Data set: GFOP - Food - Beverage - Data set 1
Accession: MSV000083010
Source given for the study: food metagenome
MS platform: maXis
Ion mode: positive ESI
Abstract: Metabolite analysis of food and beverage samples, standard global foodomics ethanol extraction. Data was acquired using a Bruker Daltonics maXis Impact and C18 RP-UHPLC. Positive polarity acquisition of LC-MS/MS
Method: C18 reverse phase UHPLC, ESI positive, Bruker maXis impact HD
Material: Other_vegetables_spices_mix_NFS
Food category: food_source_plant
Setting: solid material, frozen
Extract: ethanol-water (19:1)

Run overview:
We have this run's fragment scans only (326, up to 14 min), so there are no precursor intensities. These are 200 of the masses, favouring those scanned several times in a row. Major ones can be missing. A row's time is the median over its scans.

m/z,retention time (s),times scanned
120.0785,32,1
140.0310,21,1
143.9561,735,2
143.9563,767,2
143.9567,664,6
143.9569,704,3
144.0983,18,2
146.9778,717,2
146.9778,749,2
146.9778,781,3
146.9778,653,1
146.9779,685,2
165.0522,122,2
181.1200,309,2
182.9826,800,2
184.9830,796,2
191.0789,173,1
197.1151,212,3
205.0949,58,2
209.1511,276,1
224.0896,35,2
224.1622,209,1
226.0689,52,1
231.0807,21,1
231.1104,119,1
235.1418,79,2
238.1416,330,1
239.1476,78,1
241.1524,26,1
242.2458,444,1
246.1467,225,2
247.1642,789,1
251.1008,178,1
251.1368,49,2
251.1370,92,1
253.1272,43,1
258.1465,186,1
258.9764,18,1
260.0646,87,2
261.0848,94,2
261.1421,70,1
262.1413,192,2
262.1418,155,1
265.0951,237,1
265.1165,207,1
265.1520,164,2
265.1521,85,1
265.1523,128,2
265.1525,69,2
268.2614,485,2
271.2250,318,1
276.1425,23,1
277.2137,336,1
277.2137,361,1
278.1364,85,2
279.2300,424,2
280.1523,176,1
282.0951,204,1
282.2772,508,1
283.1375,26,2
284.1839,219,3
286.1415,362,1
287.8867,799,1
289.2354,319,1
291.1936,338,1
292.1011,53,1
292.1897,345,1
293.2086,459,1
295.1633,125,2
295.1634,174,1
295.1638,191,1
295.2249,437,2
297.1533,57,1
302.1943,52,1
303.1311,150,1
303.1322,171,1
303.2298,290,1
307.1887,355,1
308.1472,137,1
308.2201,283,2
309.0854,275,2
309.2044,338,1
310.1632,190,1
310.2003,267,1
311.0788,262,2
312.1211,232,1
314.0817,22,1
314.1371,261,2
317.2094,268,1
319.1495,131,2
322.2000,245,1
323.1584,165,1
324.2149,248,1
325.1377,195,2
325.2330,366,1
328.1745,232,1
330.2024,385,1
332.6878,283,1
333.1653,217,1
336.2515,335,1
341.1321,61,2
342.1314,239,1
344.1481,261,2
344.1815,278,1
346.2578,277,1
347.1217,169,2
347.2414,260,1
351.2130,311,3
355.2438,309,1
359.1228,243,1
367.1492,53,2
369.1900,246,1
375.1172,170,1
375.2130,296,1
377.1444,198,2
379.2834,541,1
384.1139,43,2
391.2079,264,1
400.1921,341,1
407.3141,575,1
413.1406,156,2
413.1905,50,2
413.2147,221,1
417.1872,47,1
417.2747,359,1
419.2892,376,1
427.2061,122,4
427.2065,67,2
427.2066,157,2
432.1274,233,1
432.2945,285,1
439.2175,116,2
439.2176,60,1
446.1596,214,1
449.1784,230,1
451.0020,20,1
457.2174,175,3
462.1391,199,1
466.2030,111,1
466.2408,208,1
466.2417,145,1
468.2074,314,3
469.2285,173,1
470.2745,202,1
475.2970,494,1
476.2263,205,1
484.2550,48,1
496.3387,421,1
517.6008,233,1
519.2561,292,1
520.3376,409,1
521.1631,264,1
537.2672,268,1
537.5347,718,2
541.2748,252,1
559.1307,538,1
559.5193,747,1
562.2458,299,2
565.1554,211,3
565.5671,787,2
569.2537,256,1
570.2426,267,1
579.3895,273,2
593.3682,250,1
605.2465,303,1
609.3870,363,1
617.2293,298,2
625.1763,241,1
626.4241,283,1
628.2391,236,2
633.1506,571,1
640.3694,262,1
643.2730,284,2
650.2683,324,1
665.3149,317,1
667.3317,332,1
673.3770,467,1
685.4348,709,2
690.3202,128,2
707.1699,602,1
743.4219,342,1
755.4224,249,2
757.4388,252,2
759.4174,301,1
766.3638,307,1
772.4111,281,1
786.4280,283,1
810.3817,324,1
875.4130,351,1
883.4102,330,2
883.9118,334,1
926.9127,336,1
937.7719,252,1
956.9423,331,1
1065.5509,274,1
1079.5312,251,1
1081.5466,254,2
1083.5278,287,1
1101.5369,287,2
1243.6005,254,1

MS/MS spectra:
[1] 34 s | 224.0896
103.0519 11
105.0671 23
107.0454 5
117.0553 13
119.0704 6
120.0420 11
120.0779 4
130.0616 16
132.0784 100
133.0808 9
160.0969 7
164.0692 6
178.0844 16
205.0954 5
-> Tentatively 2-(carboxymethylamino)-3-phenylpropanoic acid, O=C(O)CNC(Cc1ccccc1)C(=O)O (C11H13NO4, [M+H]+). Class: Carboxylic acids and derivatives.
Peak formulas, by exact mass:
103.0519 = C8H7+
119.0704 = C5H11O3+
120.0420 = C7H6NO+
132.0784 = C9H10N+ (C2H4O4 lost)
164.0692 = C9H10NO2+ (C2H4O2 lost)
178.0844 = C10H12NO2+ (CH2O2 lost)
Candidates for C11H13NO4 [M+H]+, with the chance of each:
2-(carboxymethylamino)-3-phenylpropanoic acid, O=C(O)CNC(Cc1ccccc1)C(=O)O (0.60)
something else (0.40)

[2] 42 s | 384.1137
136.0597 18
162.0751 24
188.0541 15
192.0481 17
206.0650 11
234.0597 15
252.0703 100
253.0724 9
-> S-N6-succinyladenosine, C14H17N5O8, [M+H]+, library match (level 2). SMILES C(CC(=O)O)(Nc1ncnc2c1ncn2C1OC(CO)C(O)C1O)C(=O)O.
Peak formulas, by exact mass:
252.0703 = C9H10N5O4+ from *n1cnc2c(NC(CC(=O)O)C(=O)O)ncnc21

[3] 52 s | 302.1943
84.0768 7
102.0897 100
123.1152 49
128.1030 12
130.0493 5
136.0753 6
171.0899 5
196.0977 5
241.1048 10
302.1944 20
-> Tentatively CC1(C)CC(OC(=O)CCC(=O)O)CC(C)(C)N1CCO (C15H27NO5, [M+H]+).
Peak formulas, by exact mass:
102.0897 = C5H12NO+
123.1152 = C9H15+
130.0493 = C5H8NO3+
136.0753 = C8H10NO+
302.1944 = precursor
Candidates for C15H27NO5 [M+H]+, with the chance of each:
CC1(C)CC(OC(=O)CCC(=O)O)CC(C)(C)N1CCO (0.63)
CC1(C)CC(O)CC(C)(C)N1CCOC(=O)CCC(=O)O (0.05)
CCON1C(C)(C)CC(OC(=O)CCC(=O)O)CC1(C)C (0.04)
CC(O)N1C(C)(C)CC(OC(=O)CCC(=O)O)CC1(C)C (0.03)
something else (0.25)

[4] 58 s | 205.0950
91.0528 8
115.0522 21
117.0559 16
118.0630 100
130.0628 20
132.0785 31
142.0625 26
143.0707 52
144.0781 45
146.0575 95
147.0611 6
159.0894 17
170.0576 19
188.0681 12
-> Likely Tryptophan, NC(Cc1c[nH]c2ccccc12)C(=O)O (C11H12N2O2, [M+H]+).
Peak formulas, by exact mass:
91.0528 = C7H7+
115.0522 = C9H7+ (C2H6N2O2 lost)
118.0630 = C8H8N+ from *c1c[nH]c2ccccc12
130.0628 = C9H8N+ indolylmethyl (quinolinium)
132.0785 = C9H10N+ from *Cc1c[nH]c2ccccc12
142.0625 = C10H8N+ (CH5NO2 lost)
144.0781 = C10H10N+ (CH3NO2 lost)
146.0575 = C9H8NO+ (C2H5NO lost)
159.0894 = C10H11N2+ tryptophan immonium
170.0576 = C11H8NO+ (H2O + NH3 lost)
188.0681 = C11H10NO2+ (NH3 lost)
Candidates for C11H12N2O2 [M+H]+, with the chance of each:
Tryptophan, NC(Cc1c[nH]c2ccccc12)C(=O)O (0.72)
something else (0.28)

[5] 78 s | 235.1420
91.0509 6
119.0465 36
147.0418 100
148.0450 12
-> Tentatively Coumaroyl putrescin, NCCCCNC(=O)C=Cc1ccc(O)cc1 (C13H18N2O2, [M+H]+).
Peak formulas, by exact mass:
119.0465 = C8H7O+
147.0418 = C9H7O2+ (C4H12N2 lost)
Candidates for C13H18N2O2 [M+H]+, with the chance of each:
Coumaroyl putrescin, NCCCCNC(=O)C=Cc1ccc(O)cc1 (0.58)
something else (0.42)

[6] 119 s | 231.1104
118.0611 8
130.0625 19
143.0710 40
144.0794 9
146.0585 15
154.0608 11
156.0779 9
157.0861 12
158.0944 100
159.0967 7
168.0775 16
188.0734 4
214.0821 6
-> Likely Tetrahydroharman-3-carboxylic acid, CC1NC(C(=O)O)Cc2c1[nH]c1ccccc21 (C13H14N2O2, [M+H]+). Class: Harmala alkaloids.
Peak formulas, by exact mass:
130.0625 = C9H8N+ indolylmethyl (quinolinium)
144.0794 = C10H10N+ (C3H5NO2 lost)
146.0585 = C9H8NO+ (C4H7NO lost)
156.0779 = C11H10N+ (C2H5NO2 lost)
158.0944 = C11H12N+ (C2H3NO2 lost)
214.0821 = C13H12NO2+ (NH3 lost)
Candidates for C13H14N2O2 [M+H]+, with the chance of each:
Tetrahydroharman-3-carboxylic acid, CC1NC(C(=O)O)Cc2c1[nH]c1ccccc21 (0.73)
CC1c2c([nH]c3ccccc23)CNC1C(=O)O (0.04)
something else (0.23)

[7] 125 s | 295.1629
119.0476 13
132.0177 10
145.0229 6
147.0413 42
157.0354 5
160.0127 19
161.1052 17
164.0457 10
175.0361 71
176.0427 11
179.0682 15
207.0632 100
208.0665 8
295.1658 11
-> Likely Sinapoylputrescine, COc1cc(C=CC(=O)NCCCCN)cc(OC)c1O (C15H22N2O4, [M+H]+).
Peak formulas, by exact mass:
119.0476 = C8H7O+
145.0229 = C4H5N2O4+
147.0413 = C9H7O2+ coumaroyl acylium
161.1052 = C10H13N2+
179.0682 = C10H11O3+ from *C=Cc1cc(OC)c(O)c(OC)c1
207.0632 = C11H11O4+ from *C(=O)C=Cc1cc(OC)c(O)c(OC)c1
295.1658 = precursor
Candidates for C15H22N2O4 [M+H]+, with the chance of each:
Sinapoylputrescine, COc1cc(C=CC(=O)NCCCCN)cc(OC)c1O (0.76)
something else (0.24)

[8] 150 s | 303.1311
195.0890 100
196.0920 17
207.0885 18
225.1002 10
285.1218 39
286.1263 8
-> Tentatively Aspergillspin B, OCC(O)C(O)CC(O)c1nccc2c1[nH]c1ccccc12 (C16H18N2O4, [M+H]+).
Peak formulas, by exact mass:
195.0890 = C13H11N2+
207.0885 = C14H11N2+
225.1002 = C14H13N2O+ (C2H6O3 lost)
285.1218 = C16H17N2O3+ (H2O lost)
Candidates for C16H18N2O4 [M+H]+, with the chance of each:
Aspergillspin B, OCC(O)C(O)CC(O)c1nccc2c1[nH]c1ccccc12 (0.63)
something else (0.37)

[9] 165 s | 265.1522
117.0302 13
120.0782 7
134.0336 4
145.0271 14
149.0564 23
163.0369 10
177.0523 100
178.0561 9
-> C14H20N2O3, [M+H]+: Feruloylputrescine or an isomer (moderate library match). COc1cc(C=CC(=O)NCCCCN)ccc1O.
Peak formulas, by exact mass:
120.0782 = C8H10N+
145.0271 = C9H5O2+
177.0523 = C10H9O3+ (C4H12N2 lost)

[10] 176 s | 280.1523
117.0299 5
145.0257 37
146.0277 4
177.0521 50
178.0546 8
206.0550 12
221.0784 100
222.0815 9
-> Likely Feruloylcholine, COc1cc(C=CC(=O)OCC[N+](C)(C)C)ccc1O (C15H22NO4, [M]+). Class: Cinnamic acids and derivatives.
Peak formulas, by exact mass:
145.0257 = C9H5O2+
177.0521 = C10H9O3+ feruloyl acylium
221.0784 = C12H13O4+ from *CCOC(=O)C=Cc1ccc(O)c(OC)c1
Candidates for C15H22NO4 [M]+, with the chance of each:
Feruloylcholine, COc1cc(C=CC(=O)OCC[N+](C)(C)C)ccc1O (0.77)
COc1ccc(C=CC(=O)OCC[N+](C)(C)C)cc1O (0.05)
something else (0.18)

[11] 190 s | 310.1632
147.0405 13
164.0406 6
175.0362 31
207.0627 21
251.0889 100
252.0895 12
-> Level 2: Sinapine | C16H24NO5 | [M]+ | COc1cc(C=CC(=O)OCC[N+](C)(C)C)cc(OC)c1O.
Peak formulas, by exact mass:
207.0627 = C11H11O4+ from *C(=O)C=Cc1cc(OC)c(O)c(OC)c1
251.0889 = C13H15O5+ from *CCOC(=O)C=Cc1cc(OC)c(O)c(OC)c1

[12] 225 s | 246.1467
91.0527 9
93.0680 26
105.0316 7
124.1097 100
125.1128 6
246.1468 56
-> Tentatively 3beta-Benzoyloxytropane, CN1C2CCC1CC(OC(=O)c1ccccc1)C2 (C15H19NO2, [M+H]+).
Peak formulas, by exact mass:
91.0527 = C7H7+
93.0680 = C7H9+
105.0316 = C7H5O+
124.1097 = C8H14N+
246.1468 = precursor
Candidates for C15H19NO2 [M+H]+, with the chance of each:
3beta-Benzoyloxytropane, CN1C2CCC1CC(OC(=O)c1ccccc1)C2 (0.65)
something else (0.35)

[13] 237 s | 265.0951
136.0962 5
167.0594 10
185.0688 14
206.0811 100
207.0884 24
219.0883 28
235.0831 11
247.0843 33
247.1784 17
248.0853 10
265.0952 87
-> Likely Perlolyrine, OCc1ccc(-c2nccc3c2[nH]c2ccccc23)o1 (C16H12N2O2, [M+H]+).
Peak formulas, by exact mass:
167.0594 = C11H7N2+ from *c1nccc2c1[nH]c1ccccc12
185.0688 = C11H9N2O+ (C5H4O lost)
207.0884 = C14H11N2+ (C2H2O2 lost)
219.0883 = C15H11N2+ (CH2O2 lost)
235.0831 = C15H11N2O+ (CH2O lost)
247.0843 = C16H11N2O+ (H2O lost)
265.0952 = precursor
Candidates for C16H12N2O2 [M+H]+, with the chance of each:
Perlolyrine, OCc1ccc(-c2nccc3c2[nH]c2ccccc23)o1 (0.74)
something else (0.26)

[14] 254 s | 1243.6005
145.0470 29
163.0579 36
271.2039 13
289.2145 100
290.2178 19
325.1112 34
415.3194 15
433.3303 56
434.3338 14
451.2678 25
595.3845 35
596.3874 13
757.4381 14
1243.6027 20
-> [M+H]+ of C57H94O29; a weak lead is CC1CCC2(OC1)OC1CC3C4CCC5CC(OC6OC(CO)C(O)C(OC7OC(CO)C(OC8OC(CO)C(O)C(OC9OC(CO)C(O)C(O)C9O)C8OC8OC(CO)C(O)C(O)C8O)C(O)C7O)C6O)C(O)CC5(C)C4CCC3(C)C1C2C or something close to it.
Peak formulas, by exact mass:
145.0470 = C6H9O4+
163.0579 = C6H11O5+
271.2039 = C19H27O+
289.2145 = C19H29O2+
325.1112 = C12H21O10+
415.3194 = C27H43O3+
433.3303 = C27H45O4+
451.2678 = C25H39O7+
757.4381 = C43H65O11+

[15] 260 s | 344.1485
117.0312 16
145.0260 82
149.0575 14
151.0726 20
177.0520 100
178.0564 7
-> [M+H]+, C19H21NO5, COc1cc(C=CC(O)=NCCc2ccc(O)c(OC)c2)ccc1O, n-feruloyl-3-methoxytyramine [level 2].
Peak formulas, by exact mass:
117.0312 = C8H5O+
145.0260 = C9H5O2+
149.0575 = C9H9O2+
151.0726 = C9H11O2+
177.0520 = C10H9O3+

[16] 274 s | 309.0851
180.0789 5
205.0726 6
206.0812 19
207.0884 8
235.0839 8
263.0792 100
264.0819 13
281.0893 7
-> Likely Flazin, O=C(O)c1cc2c([nH]c3ccccc32)c(-c2ccc(CO)o2)n1 (C17H12N2O4, [M+H]+).
Peak formulas, by exact mass:
180.0789 = C13H10N+
205.0726 = C14H9N2+
207.0884 = C14H11N2+
235.0839 = C15H11N2O+ (C2H2O3 lost)
263.0792 = C16H11N2O2+ (CH2O2 lost)
281.0893 = C16H13N2O3+ (CO lost)
Candidates for C17H12N2O4 [M+H]+, with the chance of each:
Flazin, O=C(O)c1cc2c([nH]c3ccccc32)c(-c2ccc(CO)o2)n1 (0.81)
something else (0.19)

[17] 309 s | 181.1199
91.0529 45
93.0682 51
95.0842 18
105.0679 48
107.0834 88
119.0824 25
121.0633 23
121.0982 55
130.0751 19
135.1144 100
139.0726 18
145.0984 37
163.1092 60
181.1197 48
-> Likely Dihydroactinidiolide, CC1(C)CCCC2(C)OC(=O)C=C12 (C11H16O2, [M+H]+).
Peak formulas, by exact mass:
91.0529 = C7H7+ (C4H10O2 lost)
93.0682 = C7H9+ (C4H8O2 lost)
95.0842 = C7H11+ (C4H6O2 lost)
105.0679 = C8H9+ (C3H8O2 lost)
107.0834 = C8H11+ (C3H6O2 lost)
121.0633 = C8H9O+ (C3H8O lost)
135.1144 = C10H15+ (CH2O2 lost)
139.0726 = C8H11O2+ (C3H6 lost)
145.0984 = C11H13+ (2 H2O lost)
163.1092 = C11H15O+ (H2O lost)
181.1197 = precursor
Candidates for C11H16O2 [M+H]+, with the chance of each:
Dihydroactinidiolide, CC1(C)CCCC2(C)OC(=O)C=C12 (0.81)
something else (0.19)

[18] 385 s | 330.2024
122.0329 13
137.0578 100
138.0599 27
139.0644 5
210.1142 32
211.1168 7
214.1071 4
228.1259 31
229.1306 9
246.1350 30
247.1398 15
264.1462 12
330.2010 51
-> Tentatively Dihydrocapsaicin, COc1cc(CNC(=O)CCCCCCC(C)C)ccc1O (C18H29NO3, [M+Na]+).
Peak formulas, by exact mass:
137.0578 = C8H9O2+
330.2010 = precursor
Candidates for C18H29NO3 [M+Na]+, with the chance of each:
Dihydrocapsaicin, COc1cc(CNC(=O)CCCCCCC(C)C)ccc1O (0.58)
n-vanillyldecanamide, CCCCCCCCCC(=O)NCc1ccc(O)c(OC)c1 (0.13)
N-[(4-hydroxy-3-methoxyphenyl)methyl]-7-methylnonanamide, CCC(C)CCCCCC(=O)NCc1ccc(O)c(OC)c1 (0.04)
something else (0.25)

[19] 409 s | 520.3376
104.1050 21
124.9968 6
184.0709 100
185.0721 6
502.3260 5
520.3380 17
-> lysophosphatidylcholine; LPC 18:2; C26H50NO7P; [M+H]+. The chain is known only by its carbons and double bonds.
Peak formulas, by exact mass:
104.1050 = C5H14NO+
184.0709 = C5H15NO4P+
502.3260 = C26H49NO6P+ (H2O lost)
520.3380 = precursor

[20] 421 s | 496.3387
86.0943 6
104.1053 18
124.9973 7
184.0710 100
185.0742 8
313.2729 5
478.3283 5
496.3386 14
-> lysophosphatidylcholine; LPC 16:0; C24H50NO7P; [M+H]+.
Peak formulas, by exact mass:
86.0943 = C5H12N+
104.1053 = C5H14NO+
124.9973 = C2H6O4P+
184.0710 = C5H15NO4P+
478.3283 = C24H49NO6P+ (H2O lost)
496.3386 = precursor

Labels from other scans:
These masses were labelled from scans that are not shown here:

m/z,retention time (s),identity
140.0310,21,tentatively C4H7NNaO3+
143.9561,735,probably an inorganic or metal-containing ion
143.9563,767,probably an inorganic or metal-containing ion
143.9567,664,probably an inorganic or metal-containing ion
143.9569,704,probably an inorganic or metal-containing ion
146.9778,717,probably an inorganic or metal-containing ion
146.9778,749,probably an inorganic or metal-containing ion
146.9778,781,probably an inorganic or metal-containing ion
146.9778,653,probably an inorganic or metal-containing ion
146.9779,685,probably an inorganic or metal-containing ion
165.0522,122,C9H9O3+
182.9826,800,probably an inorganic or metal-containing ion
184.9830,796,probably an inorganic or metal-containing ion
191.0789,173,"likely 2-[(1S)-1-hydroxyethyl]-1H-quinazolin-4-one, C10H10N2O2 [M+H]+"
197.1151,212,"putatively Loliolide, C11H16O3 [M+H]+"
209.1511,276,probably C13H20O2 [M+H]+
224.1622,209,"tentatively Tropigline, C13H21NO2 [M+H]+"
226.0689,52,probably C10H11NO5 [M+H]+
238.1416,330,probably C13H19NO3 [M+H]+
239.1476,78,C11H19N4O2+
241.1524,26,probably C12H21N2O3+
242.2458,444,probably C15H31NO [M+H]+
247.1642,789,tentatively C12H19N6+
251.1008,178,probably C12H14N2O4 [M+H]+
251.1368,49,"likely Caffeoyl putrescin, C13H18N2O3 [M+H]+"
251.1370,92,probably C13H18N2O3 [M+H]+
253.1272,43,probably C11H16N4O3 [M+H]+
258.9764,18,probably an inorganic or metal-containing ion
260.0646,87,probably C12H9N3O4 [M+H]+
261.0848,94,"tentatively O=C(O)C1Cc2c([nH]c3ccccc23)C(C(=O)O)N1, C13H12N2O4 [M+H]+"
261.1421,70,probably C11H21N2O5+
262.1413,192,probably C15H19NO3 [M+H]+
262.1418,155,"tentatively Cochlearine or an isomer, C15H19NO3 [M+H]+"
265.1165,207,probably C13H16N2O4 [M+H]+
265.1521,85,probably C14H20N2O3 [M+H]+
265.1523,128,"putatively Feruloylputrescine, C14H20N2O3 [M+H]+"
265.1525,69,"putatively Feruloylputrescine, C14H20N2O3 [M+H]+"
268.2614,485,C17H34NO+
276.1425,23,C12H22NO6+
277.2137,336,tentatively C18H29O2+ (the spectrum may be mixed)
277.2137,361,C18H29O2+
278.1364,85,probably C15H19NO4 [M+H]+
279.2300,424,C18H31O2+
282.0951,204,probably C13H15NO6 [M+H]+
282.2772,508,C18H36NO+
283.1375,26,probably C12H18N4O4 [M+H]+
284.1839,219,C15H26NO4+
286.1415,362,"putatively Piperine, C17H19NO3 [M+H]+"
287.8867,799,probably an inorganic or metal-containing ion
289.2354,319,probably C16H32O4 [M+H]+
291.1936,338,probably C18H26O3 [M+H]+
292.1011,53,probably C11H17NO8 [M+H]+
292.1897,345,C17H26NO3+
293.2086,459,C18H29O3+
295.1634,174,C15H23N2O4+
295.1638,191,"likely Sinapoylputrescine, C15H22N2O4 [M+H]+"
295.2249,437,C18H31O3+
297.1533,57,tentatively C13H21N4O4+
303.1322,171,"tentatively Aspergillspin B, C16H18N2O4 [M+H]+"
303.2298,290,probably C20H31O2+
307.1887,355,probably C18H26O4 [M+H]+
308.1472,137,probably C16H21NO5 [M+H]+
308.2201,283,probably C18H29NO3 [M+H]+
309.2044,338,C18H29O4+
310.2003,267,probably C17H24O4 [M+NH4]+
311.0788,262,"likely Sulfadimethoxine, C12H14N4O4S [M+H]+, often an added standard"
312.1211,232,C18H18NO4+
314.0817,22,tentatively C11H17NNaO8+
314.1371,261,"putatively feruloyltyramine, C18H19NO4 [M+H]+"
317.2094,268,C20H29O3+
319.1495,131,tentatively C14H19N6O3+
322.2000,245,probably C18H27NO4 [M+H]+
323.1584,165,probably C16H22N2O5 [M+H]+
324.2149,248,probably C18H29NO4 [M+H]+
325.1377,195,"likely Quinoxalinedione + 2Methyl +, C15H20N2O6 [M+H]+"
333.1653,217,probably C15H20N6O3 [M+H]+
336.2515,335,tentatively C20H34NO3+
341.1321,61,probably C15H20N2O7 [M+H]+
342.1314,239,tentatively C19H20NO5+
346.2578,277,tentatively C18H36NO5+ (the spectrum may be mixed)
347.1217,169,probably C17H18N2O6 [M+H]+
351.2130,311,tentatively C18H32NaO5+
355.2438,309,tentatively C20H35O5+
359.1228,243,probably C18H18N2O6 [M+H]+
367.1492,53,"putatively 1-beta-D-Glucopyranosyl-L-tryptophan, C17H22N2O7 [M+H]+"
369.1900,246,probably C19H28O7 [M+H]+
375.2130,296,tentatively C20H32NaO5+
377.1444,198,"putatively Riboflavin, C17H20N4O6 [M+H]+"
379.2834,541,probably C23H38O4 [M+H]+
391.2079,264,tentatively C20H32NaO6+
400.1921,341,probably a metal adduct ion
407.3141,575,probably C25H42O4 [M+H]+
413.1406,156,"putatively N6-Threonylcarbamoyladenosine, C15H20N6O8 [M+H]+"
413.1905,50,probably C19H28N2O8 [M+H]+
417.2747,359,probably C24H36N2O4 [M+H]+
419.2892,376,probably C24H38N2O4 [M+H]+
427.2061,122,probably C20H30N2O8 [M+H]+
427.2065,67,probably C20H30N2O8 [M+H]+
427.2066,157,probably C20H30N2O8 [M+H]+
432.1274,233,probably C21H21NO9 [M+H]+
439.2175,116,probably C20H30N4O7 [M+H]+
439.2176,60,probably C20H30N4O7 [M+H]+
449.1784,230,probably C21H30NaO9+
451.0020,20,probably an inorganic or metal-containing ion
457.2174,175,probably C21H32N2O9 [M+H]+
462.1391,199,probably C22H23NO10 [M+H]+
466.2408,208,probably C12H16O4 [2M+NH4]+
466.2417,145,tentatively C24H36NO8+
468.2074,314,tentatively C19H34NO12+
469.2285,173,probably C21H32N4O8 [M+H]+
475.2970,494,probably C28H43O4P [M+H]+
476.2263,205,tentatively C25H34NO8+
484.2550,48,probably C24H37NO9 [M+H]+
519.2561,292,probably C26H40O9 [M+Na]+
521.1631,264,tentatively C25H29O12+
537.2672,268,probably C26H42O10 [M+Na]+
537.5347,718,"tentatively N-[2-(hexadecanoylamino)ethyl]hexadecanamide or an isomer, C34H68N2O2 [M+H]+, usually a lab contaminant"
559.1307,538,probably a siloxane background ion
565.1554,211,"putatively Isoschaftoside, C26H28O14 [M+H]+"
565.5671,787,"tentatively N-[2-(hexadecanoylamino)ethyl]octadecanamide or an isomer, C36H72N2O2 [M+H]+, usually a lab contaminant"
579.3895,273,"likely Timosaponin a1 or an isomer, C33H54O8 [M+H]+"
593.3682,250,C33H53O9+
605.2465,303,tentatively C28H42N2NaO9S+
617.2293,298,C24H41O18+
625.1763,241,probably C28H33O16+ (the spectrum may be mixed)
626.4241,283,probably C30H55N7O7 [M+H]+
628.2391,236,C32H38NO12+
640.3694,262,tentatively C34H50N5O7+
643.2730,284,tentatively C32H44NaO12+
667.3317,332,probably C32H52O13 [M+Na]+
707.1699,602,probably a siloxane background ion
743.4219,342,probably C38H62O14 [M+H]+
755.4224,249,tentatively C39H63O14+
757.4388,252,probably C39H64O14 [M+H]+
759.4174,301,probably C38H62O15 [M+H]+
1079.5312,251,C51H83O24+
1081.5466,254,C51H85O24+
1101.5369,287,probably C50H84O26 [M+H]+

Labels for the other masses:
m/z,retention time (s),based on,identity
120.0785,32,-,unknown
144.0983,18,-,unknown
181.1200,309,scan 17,"likely Dihydroactinidiolide, C11H16O2 [M+H]+"
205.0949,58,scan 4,"likely Tryptophan, C11H12N2O2 [M+H]+"
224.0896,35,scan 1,"tentatively 2-(carboxymethylamino)-3-phenylpropanoic acid, C11H13NO4 [M+H]+"
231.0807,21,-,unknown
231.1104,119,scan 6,"likely Tetrahydroharman-3-carboxylic acid, C13H14N2O2 [M+H]+"
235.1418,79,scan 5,"tentatively Coumaroyl putrescin, C13H18N2O2 [M+H]+"
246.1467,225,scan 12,"tentatively 3beta-Benzoyloxytropane, C15H19NO2 [M+H]+"
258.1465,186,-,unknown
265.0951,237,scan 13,"likely Perlolyrine, C16H12N2O2 [M+H]+"
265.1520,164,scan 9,"tentatively Feruloylputrescine or an isomer, C14H20N2O3 [M+H]+"
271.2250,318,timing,probably [M+H-H2O]+ of the molecule that gives 289.2354 (C16H32O4)
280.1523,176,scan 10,"likely Feruloylcholine, C15H22NO4 [M]+"
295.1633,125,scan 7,"likely Sinapoylputrescine, C15H22N2O4 [M+H]+"
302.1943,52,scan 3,"tentatively CC1(C)CC(OC(=O)CCC(=O)O)CC(C)(C)N1CCO, C15H27NO5 [M+H]+, usually a lab contaminant"
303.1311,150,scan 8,"tentatively Aspergillspin B, C16H18N2O4 [M+H]+"
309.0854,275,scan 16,"likely Flazin, C17H12N2O4 [M+H]+"
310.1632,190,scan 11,"putatively Sinapine, C16H24NO5 [M]+"
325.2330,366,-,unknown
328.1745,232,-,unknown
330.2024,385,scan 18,"tentatively Dihydrocapsaicin, C18H29NO3 [M+Na]+"
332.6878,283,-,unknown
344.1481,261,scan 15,"putatively n-feruloyl-3-methoxytyramine, C19H21NO5 [M+H]+"
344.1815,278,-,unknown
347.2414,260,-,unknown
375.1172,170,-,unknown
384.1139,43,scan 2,"putatively S-N6-succinyladenosine, C14H17N5O8 [M+H]+"
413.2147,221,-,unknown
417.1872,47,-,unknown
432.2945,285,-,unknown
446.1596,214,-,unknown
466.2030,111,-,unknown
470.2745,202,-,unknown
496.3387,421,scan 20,"LPC 16:0, C24H50NO7P [M+H]+"
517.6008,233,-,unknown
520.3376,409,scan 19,"LPC 18:2, C26H50NO7P [M+H]+"
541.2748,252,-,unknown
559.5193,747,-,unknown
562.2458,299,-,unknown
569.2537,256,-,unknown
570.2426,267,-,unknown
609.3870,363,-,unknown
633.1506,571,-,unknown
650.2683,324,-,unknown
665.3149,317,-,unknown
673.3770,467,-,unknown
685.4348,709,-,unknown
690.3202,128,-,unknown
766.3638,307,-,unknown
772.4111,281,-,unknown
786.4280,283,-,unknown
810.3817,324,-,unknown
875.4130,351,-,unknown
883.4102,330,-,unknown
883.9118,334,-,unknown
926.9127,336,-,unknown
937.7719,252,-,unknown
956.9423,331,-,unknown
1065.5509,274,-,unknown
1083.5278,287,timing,probably [M+H-H2O]+ of the molecule that gives 1101.5369 (C50H84O26)
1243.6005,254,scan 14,"tentatively CC1CCC2(OC1)OC1CC3C4CCC5CC(OC6OC(CO)C(O)C(OC7OC(CO)C(OC8OC(CO)C(O)C(OC9OC(CO)C(O)C(O)C9O)C8OC8OC(CO)C(O)C(O)C8O)C(O)C7O)C6O)C(O)CC5(C)C4CCC3(C)C1C2C or an isomer, C57H94O29 [M+H]+"

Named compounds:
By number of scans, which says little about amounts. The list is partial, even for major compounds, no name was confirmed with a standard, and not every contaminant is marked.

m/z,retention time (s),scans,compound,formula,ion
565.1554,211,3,putatively Isoschaftoside,C26H28O14,[M+H]+
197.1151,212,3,putatively Loliolide,C11H16O3,[M+H]+
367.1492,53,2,putatively 1-beta-D-Glucopyranosyl-L-tryptophan,C17H22N2O7,[M+H]+
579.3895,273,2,likely Timosaponin a1 or an isomer,C33H54O8,[M+H]+
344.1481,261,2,putatively n-feruloyl-3-methoxytyramine,C19H21NO5,[M+H]+
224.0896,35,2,tentatively 2-(carboxymethylamino)-3-phenylpropanoic acid,C11H13NO4,[M+H]+
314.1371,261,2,putatively feruloyltyramine,C18H19NO4,[M+H]+
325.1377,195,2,likely Quinoxalinedione + 2Methyl +,C15H20N2O6,[M+H]+
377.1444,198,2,putatively Riboflavin,C17H20N4O6,[M+H]+
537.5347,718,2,"tentatively N-[2-(hexadecanoylamino)ethyl]hexadecanamide or an isomer, usually a lab contaminant",C34H68N2O2,[M+H]+
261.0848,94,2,tentatively O=C(O)C1Cc2c([nH]c3ccccc23)C(C(=O)O)N1,C13H12N2O4,[M+H]+
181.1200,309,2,likely Dihydroactinidiolide,C11H16O2,[M+H]+
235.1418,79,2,tentatively Coumaroyl putrescin,C13H18N2O2,[M+H]+
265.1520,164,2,tentatively Feruloylputrescine or an isomer,C14H20N2O3,[M+H]+
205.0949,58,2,likely Tryptophan,C11H12N2O2,[M+H]+
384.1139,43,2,putatively S-N6-succinyladenosine,C14H17N5O8,[M+H]+
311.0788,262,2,"likely Sulfadimethoxine, often an added standard",C12H14N4O4S,[M+H]+
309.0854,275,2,likely Flazin,C17H12N2O4,[M+H]+
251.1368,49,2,likely Caffeoyl putrescin,C13H18N2O3,[M+H]+
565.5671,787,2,"tentatively N-[2-(hexadecanoylamino)ethyl]octadecanamide or an isomer, usually a lab contaminant",C36H72N2O2,[M+H]+
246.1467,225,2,tentatively 3beta-Benzoyloxytropane,C15H19NO2,[M+H]+
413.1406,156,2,putatively N6-Threonylcarbamoyladenosine,C15H20N6O8,[M+H]+
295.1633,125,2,likely Sinapoylputrescine,C15H22N2O4,[M+H]+
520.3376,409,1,LPC 18:2,C26H50NO7P,[M+H]+
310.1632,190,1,putatively Sinapine,C16H24NO5,[M]+
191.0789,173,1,likely 2-[(1S)-1-hydroxyethyl]-1H-quinazolin-4-one,C10H10N2O2,[M+H]+
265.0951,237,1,likely Perlolyrine,C16H12N2O2,[M+H]+
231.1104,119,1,likely Tetrahydroharman-3-carboxylic acid,C13H14N2O2,[M+H]+
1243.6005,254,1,tentatively CC1CCC2(OC1)OC1CC3C4CCC5CC(OC6OC(CO)C(O)C(OC7OC(CO)C(OC8OC(CO)C(O)C(OC9OC(CO)C(O)C(O)C9O)C8OC8OC(CO)C(O)C(O)C8O)C(O)C7O)C6O)C(O)CC5(C)C4CCC3(C)C1C2C or an isomer,C57H94O29,[M+H]+
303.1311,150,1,tentatively Aspergillspin B,C16H18N2O4,[M+H]+
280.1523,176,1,likely Feruloylcholine,C15H22NO4,[M]+
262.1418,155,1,tentatively Cochlearine or an isomer,C15H19NO3,[M+H]+
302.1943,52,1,"tentatively CC1(C)CC(OC(=O)CCC(=O)O)CC(C)(C)N1CCO, usually a lab contaminant",C15H27NO5,[M+H]+
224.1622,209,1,tentatively Tropigline,C13H21NO2,[M+H]+
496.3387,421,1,LPC 16:0,C24H50NO7P,[M+H]+
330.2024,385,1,tentatively Dihydrocapsaicin,C18H29NO3,[M+Na]+
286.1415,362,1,putatively Piperine,C17H19NO3,[M+H]+